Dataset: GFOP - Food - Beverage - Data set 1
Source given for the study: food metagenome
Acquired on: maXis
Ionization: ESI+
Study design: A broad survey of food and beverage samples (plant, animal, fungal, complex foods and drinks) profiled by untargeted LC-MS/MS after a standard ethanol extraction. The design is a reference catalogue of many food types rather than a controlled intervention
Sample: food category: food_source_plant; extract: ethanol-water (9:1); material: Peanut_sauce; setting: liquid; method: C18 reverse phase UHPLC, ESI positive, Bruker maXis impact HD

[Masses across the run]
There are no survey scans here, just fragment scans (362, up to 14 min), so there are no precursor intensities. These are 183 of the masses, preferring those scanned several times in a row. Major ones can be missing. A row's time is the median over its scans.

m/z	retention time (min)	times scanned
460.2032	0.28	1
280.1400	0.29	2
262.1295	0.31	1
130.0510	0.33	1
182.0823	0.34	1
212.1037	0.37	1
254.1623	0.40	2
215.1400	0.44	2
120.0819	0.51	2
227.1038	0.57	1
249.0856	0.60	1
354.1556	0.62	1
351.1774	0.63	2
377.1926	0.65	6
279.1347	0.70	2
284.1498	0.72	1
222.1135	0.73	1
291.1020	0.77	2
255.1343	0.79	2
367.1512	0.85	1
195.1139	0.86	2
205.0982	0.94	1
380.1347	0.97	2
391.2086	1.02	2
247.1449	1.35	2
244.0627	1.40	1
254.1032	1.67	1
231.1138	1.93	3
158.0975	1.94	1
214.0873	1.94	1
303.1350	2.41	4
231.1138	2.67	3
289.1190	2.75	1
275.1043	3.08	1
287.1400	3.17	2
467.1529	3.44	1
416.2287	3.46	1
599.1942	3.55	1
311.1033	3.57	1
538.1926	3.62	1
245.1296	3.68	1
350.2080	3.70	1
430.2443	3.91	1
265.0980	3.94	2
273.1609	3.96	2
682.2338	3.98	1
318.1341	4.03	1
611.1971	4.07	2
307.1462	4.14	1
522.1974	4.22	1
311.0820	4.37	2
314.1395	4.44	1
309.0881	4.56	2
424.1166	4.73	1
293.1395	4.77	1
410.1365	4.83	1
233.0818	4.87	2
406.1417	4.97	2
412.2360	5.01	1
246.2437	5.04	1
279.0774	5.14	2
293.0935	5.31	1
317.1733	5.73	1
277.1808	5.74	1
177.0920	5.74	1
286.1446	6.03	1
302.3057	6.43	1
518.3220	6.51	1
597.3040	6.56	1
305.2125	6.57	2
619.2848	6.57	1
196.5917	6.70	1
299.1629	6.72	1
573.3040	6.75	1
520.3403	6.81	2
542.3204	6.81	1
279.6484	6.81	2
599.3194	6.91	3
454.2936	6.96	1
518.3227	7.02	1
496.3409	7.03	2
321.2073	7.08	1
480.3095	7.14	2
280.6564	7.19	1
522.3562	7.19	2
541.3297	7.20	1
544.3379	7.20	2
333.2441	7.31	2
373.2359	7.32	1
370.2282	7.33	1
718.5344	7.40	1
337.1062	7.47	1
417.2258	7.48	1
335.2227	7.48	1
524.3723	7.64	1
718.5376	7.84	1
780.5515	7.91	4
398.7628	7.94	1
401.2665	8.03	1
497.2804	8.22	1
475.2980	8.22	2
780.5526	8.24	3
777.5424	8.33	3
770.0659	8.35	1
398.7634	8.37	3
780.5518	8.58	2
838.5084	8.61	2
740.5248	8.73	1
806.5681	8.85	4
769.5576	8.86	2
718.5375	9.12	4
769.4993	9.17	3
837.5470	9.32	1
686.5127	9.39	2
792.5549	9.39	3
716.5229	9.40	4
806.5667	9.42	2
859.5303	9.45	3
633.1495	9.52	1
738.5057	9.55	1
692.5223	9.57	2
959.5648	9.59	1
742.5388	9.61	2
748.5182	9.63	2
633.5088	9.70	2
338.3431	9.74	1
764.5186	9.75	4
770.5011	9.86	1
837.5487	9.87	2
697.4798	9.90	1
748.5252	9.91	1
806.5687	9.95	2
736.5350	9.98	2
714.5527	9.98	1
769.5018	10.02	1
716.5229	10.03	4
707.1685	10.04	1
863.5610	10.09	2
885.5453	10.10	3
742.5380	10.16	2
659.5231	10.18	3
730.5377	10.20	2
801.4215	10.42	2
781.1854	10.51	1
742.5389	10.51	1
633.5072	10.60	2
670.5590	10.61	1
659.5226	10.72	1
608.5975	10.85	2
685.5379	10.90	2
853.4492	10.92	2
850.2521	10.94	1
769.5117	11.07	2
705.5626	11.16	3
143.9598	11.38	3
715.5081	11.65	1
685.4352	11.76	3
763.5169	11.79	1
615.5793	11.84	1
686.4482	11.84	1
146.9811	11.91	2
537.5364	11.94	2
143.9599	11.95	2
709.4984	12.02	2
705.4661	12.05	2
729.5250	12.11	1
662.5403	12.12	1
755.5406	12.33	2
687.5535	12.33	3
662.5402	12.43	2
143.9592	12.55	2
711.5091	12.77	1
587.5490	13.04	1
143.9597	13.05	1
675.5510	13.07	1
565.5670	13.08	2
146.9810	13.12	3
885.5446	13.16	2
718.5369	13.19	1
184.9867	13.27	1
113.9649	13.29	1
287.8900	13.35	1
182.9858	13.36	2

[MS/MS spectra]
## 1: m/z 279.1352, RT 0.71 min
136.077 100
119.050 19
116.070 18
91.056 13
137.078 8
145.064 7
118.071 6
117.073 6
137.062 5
[M+H]+ of C14H18N2O4: tyrosyl-proline, NC(Cc1ccc(O)cc1)C(=O)N1CCCC1C(=O)O, or an isomer much like it. Likely class: Carboxylic acids and derivatives.
Assigned peaks:
m/z 116.070 C5H10NO2+ loss of C9H9NO2
m/z 119.050 C8H7O+ loss of C6H12N2O3
m/z 136.077 C8H10NO+ loss of C6H9NO3

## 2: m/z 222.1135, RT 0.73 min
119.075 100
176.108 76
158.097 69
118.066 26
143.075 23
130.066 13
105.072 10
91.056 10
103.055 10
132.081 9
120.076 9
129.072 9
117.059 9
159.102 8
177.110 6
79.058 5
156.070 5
[M+H]+ of C12H15NO3; best candidate, uncertain: 2-(2-oxopropylamino)-3-phenylpropanoic acid, CC(=O)CNC(Cc1ccccc1)C(=O)O. Likely class: Carboxylic acids and derivatives.
Assigned peaks:
m/z 91.056 C7H7+ loss of C5H9NO3
m/z 103.055 C8H7+ loss of C4H9NO3
m/z 105.072 C8H9+ loss of C4H7NO3
m/z 118.066 C8H8N+ loss of C4H8O3
m/z 119.075 C8H9N+•
m/z 129.072 C10H9+ loss of C2H7NO3
m/z 130.066 C9H8N+ loss of C3H8O3
m/z 132.081 C9H10N+ loss of C3H6O3
m/z 158.097 C11H12N+ loss of CH2O2 + H2O
m/z 176.108 C11H14NO+ loss of CH2O2
Possible structures for C12H15NO3 [M+H]+ (probability):
63% 2-(2-oxopropylamino)-3-phenylpropanoic acid, CC(=O)CNC(Cc1ccccc1)C(=O)O
37% none of these

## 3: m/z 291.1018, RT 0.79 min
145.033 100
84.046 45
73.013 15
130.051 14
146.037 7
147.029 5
Level 3: C11H18N2O5S | [M+H]+ | Glutamyl-S-allylcysteine or isomer | C=CCSCC(NC(=O)CCC(N)C(=O)O)C(=O)O. Compound class: Carboxylic acids and derivatives.
Assigned peaks:
m/z 84.046 C4H6NO+
m/z 130.051 C5H8NO3+ loss of C6H11NO2S
m/z 145.033 C6H9O2S+ loss of C5H10N2O3

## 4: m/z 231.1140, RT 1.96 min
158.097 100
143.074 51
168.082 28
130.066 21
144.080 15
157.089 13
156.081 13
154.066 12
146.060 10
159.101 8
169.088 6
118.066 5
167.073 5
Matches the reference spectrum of Tetrahydroharman-3-carboxylic acid. Formula C13H14N2O2, ion [M+H]+, structure CC1NC(C(=O)O)Cc2c1[nH]c1ccccc21. (Alkaloids and derivatives > Harmala alkaloids).
Assigned peaks:
m/z 118.066 C8H8N+ loss of C5H7NO2
m/z 130.066 C9H8N+ indolylmethyl (quinolinium)
m/z 143.074 C10H9N+•
m/z 146.060 C9H8NO+ loss of C4H7NO
m/z 154.066 C11H8N+ loss of C2H7NO2
m/z 156.081 C11H10N+ loss of C2H5NO2
m/z 157.089 C11H11N+•
m/z 158.097 C11H12N+ loss of C2H3NO2
m/z 168.082 C12H10N+ loss of CH5NO2

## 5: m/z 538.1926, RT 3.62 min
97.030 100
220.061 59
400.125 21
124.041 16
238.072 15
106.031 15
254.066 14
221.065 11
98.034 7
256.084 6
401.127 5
Tentatively O=C(OCC1(O)COC(OC2C(Oc3ccc(CCO)cc3)OC(CO)C(O)C2O)C1O)c1cccnc1 or a related isomer (C25H31NO12, [M+H]+). Likely class: Organooxygen compounds.
Assigned peaks:
m/z 97.030 C5H5O2+
m/z 124.041 C6H6NO2+
m/z 220.061 C11H10NO4+
m/z 238.072 C11H12NO5+
m/z 254.066 C11H12NO6+
m/z 256.084 C11H14NO6+
m/z 400.125 C17H22NO10+ loss of C8H10O2

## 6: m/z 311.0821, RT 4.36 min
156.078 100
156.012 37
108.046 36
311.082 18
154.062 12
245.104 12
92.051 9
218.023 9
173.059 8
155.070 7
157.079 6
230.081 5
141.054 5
[M+H]+ of C12H14N4O4S, probably Sulfadimethoxine, COc1cc(NS(=O)(=O)c2ccc(N)cc2)nc(OC)n1. Likely class: Benzene and substituted derivatives.
Assigned peaks:
m/z 108.046 C6H6NO+
m/z 154.062 C6H8N3O2+ (piece *Nc1cc(OC)nc(OC)n1)
m/z 156.012 C6H6NO2S+ (piece *S(=O)(=O)c1ccc(N)cc1)
m/z 156.078 C6H10N3O2+ (piece *Nc1cc(OC)nc(OC)n1)
m/z 218.023 C6H8N3O4S+ (piece *S(=O)(=O)Nc1cc(OC)nc(OC)n1)
m/z 245.104 C12H13N4O2+ loss of H2O2S
m/z 311.082 precursor
Possible structures for C12H14N4O4S [M+H]+ (probability):
79% Sulfadimethoxine, COc1cc(NS(=O)(=O)c2ccc(N)cc2)nc(OC)n1
9% sulphamoprine, COc1cc(OC)nc(NS(=O)(=O)c2ccc(N)cc2)n1
5% Sulfadoxine, COc1ncnc(NS(=O)(=O)c2ccc(N)cc2)c1OC
7% none of these

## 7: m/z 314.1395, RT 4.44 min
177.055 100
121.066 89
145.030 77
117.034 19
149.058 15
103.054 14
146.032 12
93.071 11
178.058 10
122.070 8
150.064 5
Neutral formula C18H19NO4 ([M+H]+); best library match feruloyltyramine, SMILES COc1cc(C=CC(=O)NCCc2ccc(O)cc2)ccc1O. Compound class: Phenols.
Assigned peaks:
m/z 93.071 C7H9+
m/z 103.054 C8H7+
m/z 117.034 C8H5O+ loss of C10H15NO3
m/z 121.066 C8H9O+ (piece *CCc1ccc(O)cc1)
m/z 145.030 C9H5O2+ loss of C9H15NO2
m/z 177.055 C10H9O3+ feruloyl acylium

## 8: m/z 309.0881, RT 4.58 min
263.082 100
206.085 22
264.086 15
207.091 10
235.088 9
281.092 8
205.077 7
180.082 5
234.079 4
[M+H]+ of C17H12N2O4, probably Flazin, O=C(O)c1cc2c([nH]c3ccccc32)c(-c2ccc(CO)o2)n1. Likely class: Harmala alkaloids.
Assigned peaks:
m/z 180.082 C13H10N+ loss of C4H3NO4
m/z 205.077 C14H9N2+ loss of C3H4O4
m/z 206.085 C14H10N2+•
m/z 235.088 C15H11N2O+ loss of C2H2O3
m/z 263.082 C16H11N2O2+ loss of CH2O2
Possible structures for C17H12N2O4 [M+H]+ (probability):
81% Flazin, O=C(O)c1cc2c([nH]c3ccccc32)c(-c2ccc(CO)o2)n1
19% none of these

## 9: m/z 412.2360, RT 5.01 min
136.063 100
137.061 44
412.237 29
[M+H]+ of C22H29N5O3; best candidate, uncertain: CCCCCC(CC(=O)CCc1ccc(O)c(OC)c1)n1cnc2c(N)ncnc21. Likely class: Imidazopyrimidines.
Assigned peaks:
m/z 136.063 C5H6N5+
m/z 137.061 C8H9O2+
m/z 412.237 precursor
Possible structures for C22H29N5O3 [M+H]+ (probability):
65% CCCCCC(CC(=O)CCc1ccc(O)c(OC)c1)n1cnc2c(N)ncnc21
35% none of these

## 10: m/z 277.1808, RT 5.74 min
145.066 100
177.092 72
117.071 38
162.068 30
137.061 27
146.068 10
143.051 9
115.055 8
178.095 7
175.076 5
C17H26O4, seen as [M+H-H2O]+. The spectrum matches 6-Gingerol, CCCCCC(O)CC(=O)CCc1ccc(O)c(OC)c1 (MSI level 2). Belongs to Benzenoids / Phenols.
Assigned peaks:
m/z 115.055 C9H7+ loss of C8H18O3
m/z 117.071 C9H9+ loss of C8H16O3
m/z 137.061 C8H9O2+ loss of C9H16O
m/z 143.051 C10H7O+
m/z 145.066 C10H9O+ loss of C7H16O2
m/z 162.068 C10H10O2+•
m/z 175.076 C11H11O2+ loss of C6H14O
m/z 177.092 C11H13O2+ loss of C6H12O

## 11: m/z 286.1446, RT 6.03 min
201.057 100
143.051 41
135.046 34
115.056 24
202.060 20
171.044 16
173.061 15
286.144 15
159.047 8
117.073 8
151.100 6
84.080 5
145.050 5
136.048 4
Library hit: Piperine; C17H19NO3; [M+H]+; O=C(C=CC=Cc1ccc2c(c1)OCO2)N1CCCCC1. Belongs to Alkaloids and derivatives.
Assigned peaks:
m/z 115.056 C9H7+ loss of C8H13NO3
m/z 143.051 C10H7O+ loss of C7H13NO2
m/z 173.061 C11H9O2+ (piece *C=CC=Cc1ccc2c(c1)OCO2)
m/z 201.057 C12H9O3+ (piece *C(=O)C=CC=Cc1ccc2c(c1)OCO2)
m/z 286.144 precursor

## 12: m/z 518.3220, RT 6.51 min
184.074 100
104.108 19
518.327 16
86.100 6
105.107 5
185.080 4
A weak lead: LPC 18:3, C26H48NO7P, [M+H]+. This scan alone may not settle the call.
Assigned peaks:
m/z 104.108 C5H14NO+
m/z 184.074 C5H15NO4P+
m/z 518.327 precursor

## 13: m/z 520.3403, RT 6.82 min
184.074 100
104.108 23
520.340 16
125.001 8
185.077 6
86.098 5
Level 3: LPC 18:2 | C26H50NO7P | [M+H]+.
Assigned peaks:
m/z 104.108 C5H14NO+
m/z 125.001 C2H6O4P+
m/z 184.074 C5H15NO4P+
m/z 520.340 precursor

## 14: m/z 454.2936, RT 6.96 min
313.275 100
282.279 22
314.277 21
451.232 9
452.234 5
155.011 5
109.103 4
Lipid: LPE 16:0 (C21H44NO7P, [M+H]+).
Assigned peaks:
m/z 109.103 C8H13+
m/z 155.011 C3H8O5P+
m/z 313.275 C19H37O3+ loss of C2H8NO4P

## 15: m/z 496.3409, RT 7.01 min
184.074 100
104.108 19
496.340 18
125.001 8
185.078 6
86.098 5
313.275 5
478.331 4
LPC 16:0, C24H50NO7P, [M+H]+; lysophosphatidylcholine by its class-specific fragments. The spectrum gives chain length, not branching or attachment site.
Assigned peaks:
m/z 104.108 C5H14NO+
m/z 125.001 C2H6O4P+
m/z 184.074 C5H15NO4P+
m/z 313.275 C19H37O3+ loss of C5H14NO4P
m/z 478.331 C24H49NO6P+ loss of H2O
m/z 496.340 precursor

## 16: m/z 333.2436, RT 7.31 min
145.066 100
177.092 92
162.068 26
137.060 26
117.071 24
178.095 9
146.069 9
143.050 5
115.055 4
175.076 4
[M+H-H2O]+ of 10-Gingerol (C21H34O4); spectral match. CCCCCCCCCC(O)CC(=O)CCc1ccc(O)c(OC)c1 Chain, branch and double-bond positions are not determined. Belongs to Phenols.
Assigned peaks:
m/z 117.071 C9H9+
m/z 137.060 C8H9O2+ loss of C13H24O
m/z 145.066 C10H9O+ loss of C11H24O2
m/z 162.068 C10H10O2+•
m/z 177.092 C11H13O2+ loss of C10H20O

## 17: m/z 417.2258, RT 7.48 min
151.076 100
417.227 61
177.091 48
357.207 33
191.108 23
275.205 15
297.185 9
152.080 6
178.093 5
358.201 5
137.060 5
Likely CCCCCC(CC(CCc1ccc(OC)c(OC)c1)OC(C)=O)OC(C)=O or a close isomer (C22H34O6, [M+Na]+). Likely class: Fatty Acyls.
Assigned peaks:
m/z 137.060 C8H9O2+
m/z 151.076 C9H11O2+
m/z 177.091 C11H13O2+
m/z 191.108 C12H15O2+
m/z 297.185 C18H26NaO2+ loss of C4H8O4
m/z 357.207 C20H30NaO4+ loss of C2H4O2
m/z 417.227 precursor

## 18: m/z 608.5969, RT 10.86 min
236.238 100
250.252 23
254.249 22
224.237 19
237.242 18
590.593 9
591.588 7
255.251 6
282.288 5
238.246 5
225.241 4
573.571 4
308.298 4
Likely the lipid Cer 39:1;O2 (C39H77NO3, [M+H]+). This scan alone may not settle the call.
Assigned peaks:
m/z 236.238 C16H30N+
m/z 254.249 C16H32NO+
m/z 308.298 C20H38NO+
m/z 590.593 C39H76NO2+ loss of H2O

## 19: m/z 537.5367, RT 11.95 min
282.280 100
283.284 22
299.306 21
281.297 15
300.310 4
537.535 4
Tentatively N-[2-(hexadecanoylamino)ethyl]hexadecanamide, CCCCCCCCCCCCCCCC(=O)NCCNC(=O)CCCCCCCCCCCCCCC or a related isomer (C34H68N2O2, [M+H]+). Likely class: Fatty Acyls.
Assigned peaks:
m/z 281.297 C18H37N2+
m/z 282.280 C18H36NO+
m/z 299.306 C18H39N2O+
m/z 537.535 precursor

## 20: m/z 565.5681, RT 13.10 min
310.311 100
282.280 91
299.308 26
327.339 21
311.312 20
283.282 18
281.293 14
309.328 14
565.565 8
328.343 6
Tentatively N-[2-(hexadecanoylamino)ethyl]octadecanamide, CCCCCCCCCCCCCCCCCC(=O)NCCNC(=O)CCCCCCCCCCCCCCC or a related isomer (C36H72N2O2, [M+H]+). Likely class: Fatty Acyls.
Assigned peaks:
m/z 282.280 C18H36NO+
m/z 299.308 C18H39N2O+
m/z 309.328 C20H41N2+
m/z 310.311 C20H40NO+
m/z 327.339 C20H43N2O+
m/z 565.565 precursor

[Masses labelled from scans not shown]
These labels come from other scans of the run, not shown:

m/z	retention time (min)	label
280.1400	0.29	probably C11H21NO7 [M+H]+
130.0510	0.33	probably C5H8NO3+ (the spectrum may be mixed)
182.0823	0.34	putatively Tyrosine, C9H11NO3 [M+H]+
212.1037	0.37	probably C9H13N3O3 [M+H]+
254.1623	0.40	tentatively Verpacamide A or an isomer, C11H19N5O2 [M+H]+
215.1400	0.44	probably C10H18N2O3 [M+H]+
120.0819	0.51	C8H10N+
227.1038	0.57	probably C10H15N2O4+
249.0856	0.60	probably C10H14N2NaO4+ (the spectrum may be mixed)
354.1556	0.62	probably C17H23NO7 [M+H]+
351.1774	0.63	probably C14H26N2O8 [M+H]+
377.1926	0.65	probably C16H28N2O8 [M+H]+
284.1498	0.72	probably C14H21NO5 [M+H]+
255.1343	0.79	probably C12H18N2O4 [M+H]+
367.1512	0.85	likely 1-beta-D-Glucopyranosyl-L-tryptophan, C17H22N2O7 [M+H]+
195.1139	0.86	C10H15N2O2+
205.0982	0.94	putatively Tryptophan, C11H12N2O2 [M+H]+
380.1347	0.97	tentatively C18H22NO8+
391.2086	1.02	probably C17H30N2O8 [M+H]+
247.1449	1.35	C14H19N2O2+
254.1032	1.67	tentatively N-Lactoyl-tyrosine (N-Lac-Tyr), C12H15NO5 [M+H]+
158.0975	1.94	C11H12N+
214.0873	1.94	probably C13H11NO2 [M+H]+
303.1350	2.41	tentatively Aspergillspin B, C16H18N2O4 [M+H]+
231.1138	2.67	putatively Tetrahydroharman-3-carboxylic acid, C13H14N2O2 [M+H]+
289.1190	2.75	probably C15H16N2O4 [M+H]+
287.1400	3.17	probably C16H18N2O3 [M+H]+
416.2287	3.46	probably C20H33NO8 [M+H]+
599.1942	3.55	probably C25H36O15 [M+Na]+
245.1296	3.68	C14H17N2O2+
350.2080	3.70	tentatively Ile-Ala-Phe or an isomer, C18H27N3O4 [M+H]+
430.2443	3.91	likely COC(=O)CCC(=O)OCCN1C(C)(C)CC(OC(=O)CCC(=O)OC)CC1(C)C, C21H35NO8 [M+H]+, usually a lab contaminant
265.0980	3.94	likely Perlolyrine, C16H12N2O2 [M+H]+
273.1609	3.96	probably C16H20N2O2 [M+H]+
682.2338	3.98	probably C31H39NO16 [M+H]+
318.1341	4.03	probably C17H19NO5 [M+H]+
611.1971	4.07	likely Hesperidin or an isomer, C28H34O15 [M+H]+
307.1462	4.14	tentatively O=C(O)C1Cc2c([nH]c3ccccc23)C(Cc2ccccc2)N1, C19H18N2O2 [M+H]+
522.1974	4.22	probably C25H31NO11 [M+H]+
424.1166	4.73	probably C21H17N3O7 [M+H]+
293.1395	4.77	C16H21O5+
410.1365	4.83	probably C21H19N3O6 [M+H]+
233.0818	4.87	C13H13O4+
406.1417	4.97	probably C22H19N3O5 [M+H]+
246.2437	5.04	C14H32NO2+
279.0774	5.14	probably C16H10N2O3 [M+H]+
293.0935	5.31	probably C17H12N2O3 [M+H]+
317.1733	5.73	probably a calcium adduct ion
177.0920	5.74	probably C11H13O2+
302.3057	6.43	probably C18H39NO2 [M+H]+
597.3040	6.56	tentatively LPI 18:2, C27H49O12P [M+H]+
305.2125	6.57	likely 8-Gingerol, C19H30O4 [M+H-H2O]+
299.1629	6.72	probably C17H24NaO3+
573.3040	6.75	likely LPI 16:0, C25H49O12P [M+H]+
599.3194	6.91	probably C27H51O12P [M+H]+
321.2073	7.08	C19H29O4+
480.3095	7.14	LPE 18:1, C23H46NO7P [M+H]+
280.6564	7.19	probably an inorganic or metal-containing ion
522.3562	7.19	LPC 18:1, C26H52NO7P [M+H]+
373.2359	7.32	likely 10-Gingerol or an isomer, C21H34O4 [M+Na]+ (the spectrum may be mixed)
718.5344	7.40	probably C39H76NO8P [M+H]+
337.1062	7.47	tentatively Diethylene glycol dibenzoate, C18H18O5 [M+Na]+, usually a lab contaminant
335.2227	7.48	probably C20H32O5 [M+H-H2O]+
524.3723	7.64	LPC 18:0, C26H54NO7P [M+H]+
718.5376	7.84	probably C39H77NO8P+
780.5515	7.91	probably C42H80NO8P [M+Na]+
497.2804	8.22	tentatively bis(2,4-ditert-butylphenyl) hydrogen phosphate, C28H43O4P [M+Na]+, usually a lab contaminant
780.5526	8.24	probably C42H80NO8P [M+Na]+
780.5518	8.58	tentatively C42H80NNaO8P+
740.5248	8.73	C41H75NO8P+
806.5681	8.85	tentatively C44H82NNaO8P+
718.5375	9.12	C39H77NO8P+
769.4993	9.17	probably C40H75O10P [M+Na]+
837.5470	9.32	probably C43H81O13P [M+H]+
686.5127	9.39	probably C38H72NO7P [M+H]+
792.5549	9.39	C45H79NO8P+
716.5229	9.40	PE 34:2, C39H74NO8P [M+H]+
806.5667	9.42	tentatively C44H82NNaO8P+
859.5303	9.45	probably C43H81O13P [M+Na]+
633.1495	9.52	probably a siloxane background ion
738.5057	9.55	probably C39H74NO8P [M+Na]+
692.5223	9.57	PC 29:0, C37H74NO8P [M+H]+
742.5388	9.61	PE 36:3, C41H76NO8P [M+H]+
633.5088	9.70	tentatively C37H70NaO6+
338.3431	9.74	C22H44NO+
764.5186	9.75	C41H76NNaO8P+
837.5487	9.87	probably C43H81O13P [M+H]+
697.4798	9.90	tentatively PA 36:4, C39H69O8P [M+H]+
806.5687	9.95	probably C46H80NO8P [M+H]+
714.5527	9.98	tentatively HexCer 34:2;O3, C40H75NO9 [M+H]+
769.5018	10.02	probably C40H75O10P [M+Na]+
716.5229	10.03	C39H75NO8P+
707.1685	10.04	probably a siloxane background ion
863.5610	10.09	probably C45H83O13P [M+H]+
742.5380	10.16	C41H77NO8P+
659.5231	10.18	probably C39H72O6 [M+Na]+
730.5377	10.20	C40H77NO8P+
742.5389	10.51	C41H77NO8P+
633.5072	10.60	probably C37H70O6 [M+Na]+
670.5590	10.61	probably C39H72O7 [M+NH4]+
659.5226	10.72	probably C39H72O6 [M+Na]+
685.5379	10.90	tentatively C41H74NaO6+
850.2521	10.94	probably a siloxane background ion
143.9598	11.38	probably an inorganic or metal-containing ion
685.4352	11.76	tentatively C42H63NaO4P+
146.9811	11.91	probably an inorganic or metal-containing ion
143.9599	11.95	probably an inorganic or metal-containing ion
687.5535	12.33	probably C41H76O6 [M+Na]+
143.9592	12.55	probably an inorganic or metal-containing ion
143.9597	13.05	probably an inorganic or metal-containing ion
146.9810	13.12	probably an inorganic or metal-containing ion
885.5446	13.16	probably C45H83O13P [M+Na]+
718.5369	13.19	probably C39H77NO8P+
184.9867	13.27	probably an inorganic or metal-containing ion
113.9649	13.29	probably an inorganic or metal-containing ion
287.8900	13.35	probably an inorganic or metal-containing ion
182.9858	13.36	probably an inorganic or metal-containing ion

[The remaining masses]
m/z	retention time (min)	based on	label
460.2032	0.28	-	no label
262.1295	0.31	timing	probably [M+H-H2O]+ of the molecule that gives 280.1400 (C11H21NO7)
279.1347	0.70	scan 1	tyrosyl-proline or an isomer, C14H18N2O4 [M+H]+
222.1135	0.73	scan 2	tentatively 2-(2-oxopropylamino)-3-phenylpropanoic acid, C12H15NO3 [M+H]+
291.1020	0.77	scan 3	tentatively Glutamyl-S-allylcysteine or an isomer, C11H18N2O5S [M+H]+
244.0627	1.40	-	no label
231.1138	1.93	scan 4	putatively Tetrahydroharman-3-carboxylic acid, C13H14N2O2 [M+H]+
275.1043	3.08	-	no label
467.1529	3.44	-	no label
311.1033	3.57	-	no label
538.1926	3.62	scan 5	tentatively O=C(OCC1(O)COC(OC2C(Oc3ccc(CCO)cc3)OC(CO)C(O)C2O)C1O)c1cccnc1 or an isomer, C25H31NO12 [M+H]+
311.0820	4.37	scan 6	likely Sulfadimethoxine, C12H14N4O4S [M+H]+, often an added standard
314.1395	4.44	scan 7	putatively feruloyltyramine, C18H19NO4 [M+H]+
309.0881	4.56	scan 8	likely Flazin, C17H12N2O4 [M+H]+
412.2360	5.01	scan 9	tentatively CCCCCC(CC(=O)CCc1ccc(O)c(OC)c1)n1cnc2c(N)ncnc21, C22H29N5O3 [M+H]+
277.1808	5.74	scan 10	putatively 6-Gingerol, C17H26O4 [M+H-H2O]+
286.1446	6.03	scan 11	putatively Piperine, C17H19NO3 [M+H]+
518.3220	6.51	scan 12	tentatively LPC 18:3, C26H48NO7P [M+H]+
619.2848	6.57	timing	probably [M+Na]+ of the molecule that gives 597.3040 (tentatively LPI 18:2)
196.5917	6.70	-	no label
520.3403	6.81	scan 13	LPC 18:2, C26H50NO7P [M+H]+
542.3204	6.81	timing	probably [M+Na]+ of the molecule that gives 520.3403 (LPC 18:2)
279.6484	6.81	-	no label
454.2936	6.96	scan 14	LPE 16:0, C21H44NO7P [M+H]+
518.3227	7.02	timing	probably [M+Na]+ of the molecule that gives 496.3409 (LPC 16:0)
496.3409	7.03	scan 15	LPC 16:0, C24H50NO7P [M+H]+
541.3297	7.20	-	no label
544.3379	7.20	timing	probably [M+Na]+ of the molecule that gives 522.3562 (LPC 18:1)
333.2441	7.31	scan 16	putatively 10-Gingerol or an isomer, C21H34O4 [M+H-H2O]+
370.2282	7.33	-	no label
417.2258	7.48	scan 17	likely CCCCCC(CC(CCc1ccc(OC)c(OC)c1)OC(C)=O)OC(C)=O or an isomer, C22H34O6 [M+Na]+
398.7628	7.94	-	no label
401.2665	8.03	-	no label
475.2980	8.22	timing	probably [M+H]+ of the molecule that gives 497.2804 (C28H43O4P), usually a lab contaminant
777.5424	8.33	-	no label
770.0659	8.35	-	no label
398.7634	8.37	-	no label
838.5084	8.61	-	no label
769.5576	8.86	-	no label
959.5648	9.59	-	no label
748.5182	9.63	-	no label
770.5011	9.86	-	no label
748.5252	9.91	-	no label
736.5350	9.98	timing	probably [M+Na]+ of the molecule that gives 714.5527 (tentatively HexCer 34:2;O3)
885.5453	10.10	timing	probably [M+Na]+ of the molecule that gives 863.5610 (C45H83O13P)
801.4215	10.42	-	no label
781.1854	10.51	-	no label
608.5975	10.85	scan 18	likely Cer 39:1;O2, C39H77NO3 [M+H]+
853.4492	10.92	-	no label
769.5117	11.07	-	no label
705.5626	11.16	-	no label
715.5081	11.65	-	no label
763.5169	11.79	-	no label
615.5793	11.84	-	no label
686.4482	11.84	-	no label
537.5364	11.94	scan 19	tentatively N-[2-(hexadecanoylamino)ethyl]hexadecanamide or an isomer, C34H68N2O2 [M+H]+, usually a lab contaminant
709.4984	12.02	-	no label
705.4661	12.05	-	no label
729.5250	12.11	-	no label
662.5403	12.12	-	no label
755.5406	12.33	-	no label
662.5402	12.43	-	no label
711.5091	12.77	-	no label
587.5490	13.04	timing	probably [M+Na]+ of the molecule that gives 565.5670 (tentatively N-[2-(hexadecanoylamino)ethyl]octadecanamide or an isomer), usually a lab contaminant
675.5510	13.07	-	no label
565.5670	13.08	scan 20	tentatively N-[2-(hexadecanoylamino)ethyl]octadecanamide or an isomer, C36H72N2O2 [M+H]+, usually a lab contaminant

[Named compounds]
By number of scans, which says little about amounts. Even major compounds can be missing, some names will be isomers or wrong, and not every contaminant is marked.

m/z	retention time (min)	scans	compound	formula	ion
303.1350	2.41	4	tentatively Aspergillspin B	C16H18N2O4	[M+H]+
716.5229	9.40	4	PE 34:2	C39H74NO8P	[M+H]+
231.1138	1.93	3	putatively Tetrahydroharman-3-carboxylic acid	C13H14N2O2	[M+H]+
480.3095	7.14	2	LPE 18:1	C23H46NO7P	[M+H]+
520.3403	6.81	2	LPC 18:2	C26H50NO7P	[M+H]+
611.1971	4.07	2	likely Hesperidin or an isomer	C28H34O15	[M+H]+
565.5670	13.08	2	tentatively N-[2-(hexadecanoylamino)ethyl]octadecanamide or an isomer, usually a lab contaminant	C36H72N2O2	[M+H]+
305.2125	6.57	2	likely 8-Gingerol	C19H30O4	[M+H-H2O]+
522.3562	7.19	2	LPC 18:1	C26H52NO7P	[M+H]+
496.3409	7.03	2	LPC 16:0	C24H50NO7P	[M+H]+
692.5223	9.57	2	PC 29:0	C37H74NO8P	[M+H]+
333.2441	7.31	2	putatively 10-Gingerol or an isomer	C21H34O4	[M+H-H2O]+
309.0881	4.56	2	likely Flazin	C17H12N2O4	[M+H]+
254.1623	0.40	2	tentatively Verpacamide A or an isomer	C11H19N5O2	[M+H]+
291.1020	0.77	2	tentatively Glutamyl-S-allylcysteine or an isomer	C11H18N2O5S	[M+H]+
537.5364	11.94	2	tentatively N-[2-(hexadecanoylamino)ethyl]hexadecanamide or an isomer, usually a lab contaminant	C34H68N2O2	[M+H]+
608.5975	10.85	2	likely Cer 39:1;O2	C39H77NO3	[M+H]+
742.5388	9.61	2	PE 36:3	C41H76NO8P	[M+H]+
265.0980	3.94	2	likely Perlolyrine	C16H12N2O2	[M+H]+
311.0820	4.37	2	likely Sulfadimethoxine, often an added standard	C12H14N4O4S	[M+H]+
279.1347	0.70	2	tyrosyl-proline or an isomer	C14H18N2O4	[M+H]+
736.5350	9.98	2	tentatively HexCer 34:2;O3	C40H75NO9	probably [M+Na]+
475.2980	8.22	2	tentatively bis(2,4-ditert-butylphenyl) hydrogen phosphate, usually a lab contaminant	C28H43O4P	probably [M+H]+
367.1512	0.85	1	likely 1-beta-D-Glucopyranosyl-L-tryptophan	C17H22N2O7	[M+H]+
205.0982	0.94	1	putatively Tryptophan	C11H12N2O2	[M+H]+
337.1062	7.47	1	tentatively Diethylene glycol dibenzoate, usually a lab contaminant	C18H18O5	[M+Na]+
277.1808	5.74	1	putatively 6-Gingerol	C17H26O4	[M+H-H2O]+
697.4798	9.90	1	tentatively PA 36:4	C39H69O8P	[M+H]+
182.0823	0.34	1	putatively Tyrosine	C9H11NO3	[M+H]+
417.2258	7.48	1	likely CCCCCC(CC(CCc1ccc(OC)c(OC)c1)OC(C)=O)OC(C)=O or an isomer	C22H34O6	[M+Na]+
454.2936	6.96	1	LPE 16:0	C21H44NO7P	[M+H]+
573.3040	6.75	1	likely LPI 16:0	C25H49O12P	[M+H]+
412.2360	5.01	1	tentatively CCCCCC(CC(=O)CCc1ccc(O)c(OC)c1)n1cnc2c(N)ncnc21	C22H29N5O3	[M+H]+
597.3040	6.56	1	tentatively LPI 18:2	C27H49O12P	[M+H]+
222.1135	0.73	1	tentatively 2-(2-oxopropylamino)-3-phenylpropanoic acid	C12H15NO3	[M+H]+
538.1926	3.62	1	tentatively O=C(OCC1(O)COC(OC2C(Oc3ccc(CCO)cc3)OC(CO)C(O)C2O)C1O)c1cccnc1 or an isomer	C25H31NO12	[M+H]+
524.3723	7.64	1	LPC 18:0	C26H54NO7P	[M+H]+
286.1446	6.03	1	putatively Piperine	C17H19NO3	[M+H]+
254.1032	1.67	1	tentatively N-Lactoyl-tyrosine (N-Lac-Tyr)	C12H15NO5	[M+H]+
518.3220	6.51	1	tentatively LPC 18:3	C26H48NO7P	[M+H]+
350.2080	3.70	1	tentatively Ile-Ala-Phe or an isomer	C18H27N3O4	[M+H]+
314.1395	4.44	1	putatively feruloyltyramine	C18H19NO4	[M+H]+
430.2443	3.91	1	likely COC(=O)CCC(=O)OCCN1C(C)(C)CC(OC(=O)CCC(=O)OC)CC1(C)C, usually a lab contaminant	C21H35NO8	[M+H]+
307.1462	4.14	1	tentatively O=C(O)C1Cc2c([nH]c3ccccc23)C(Cc2ccccc2)N1	C19H18N2O2	[M+H]+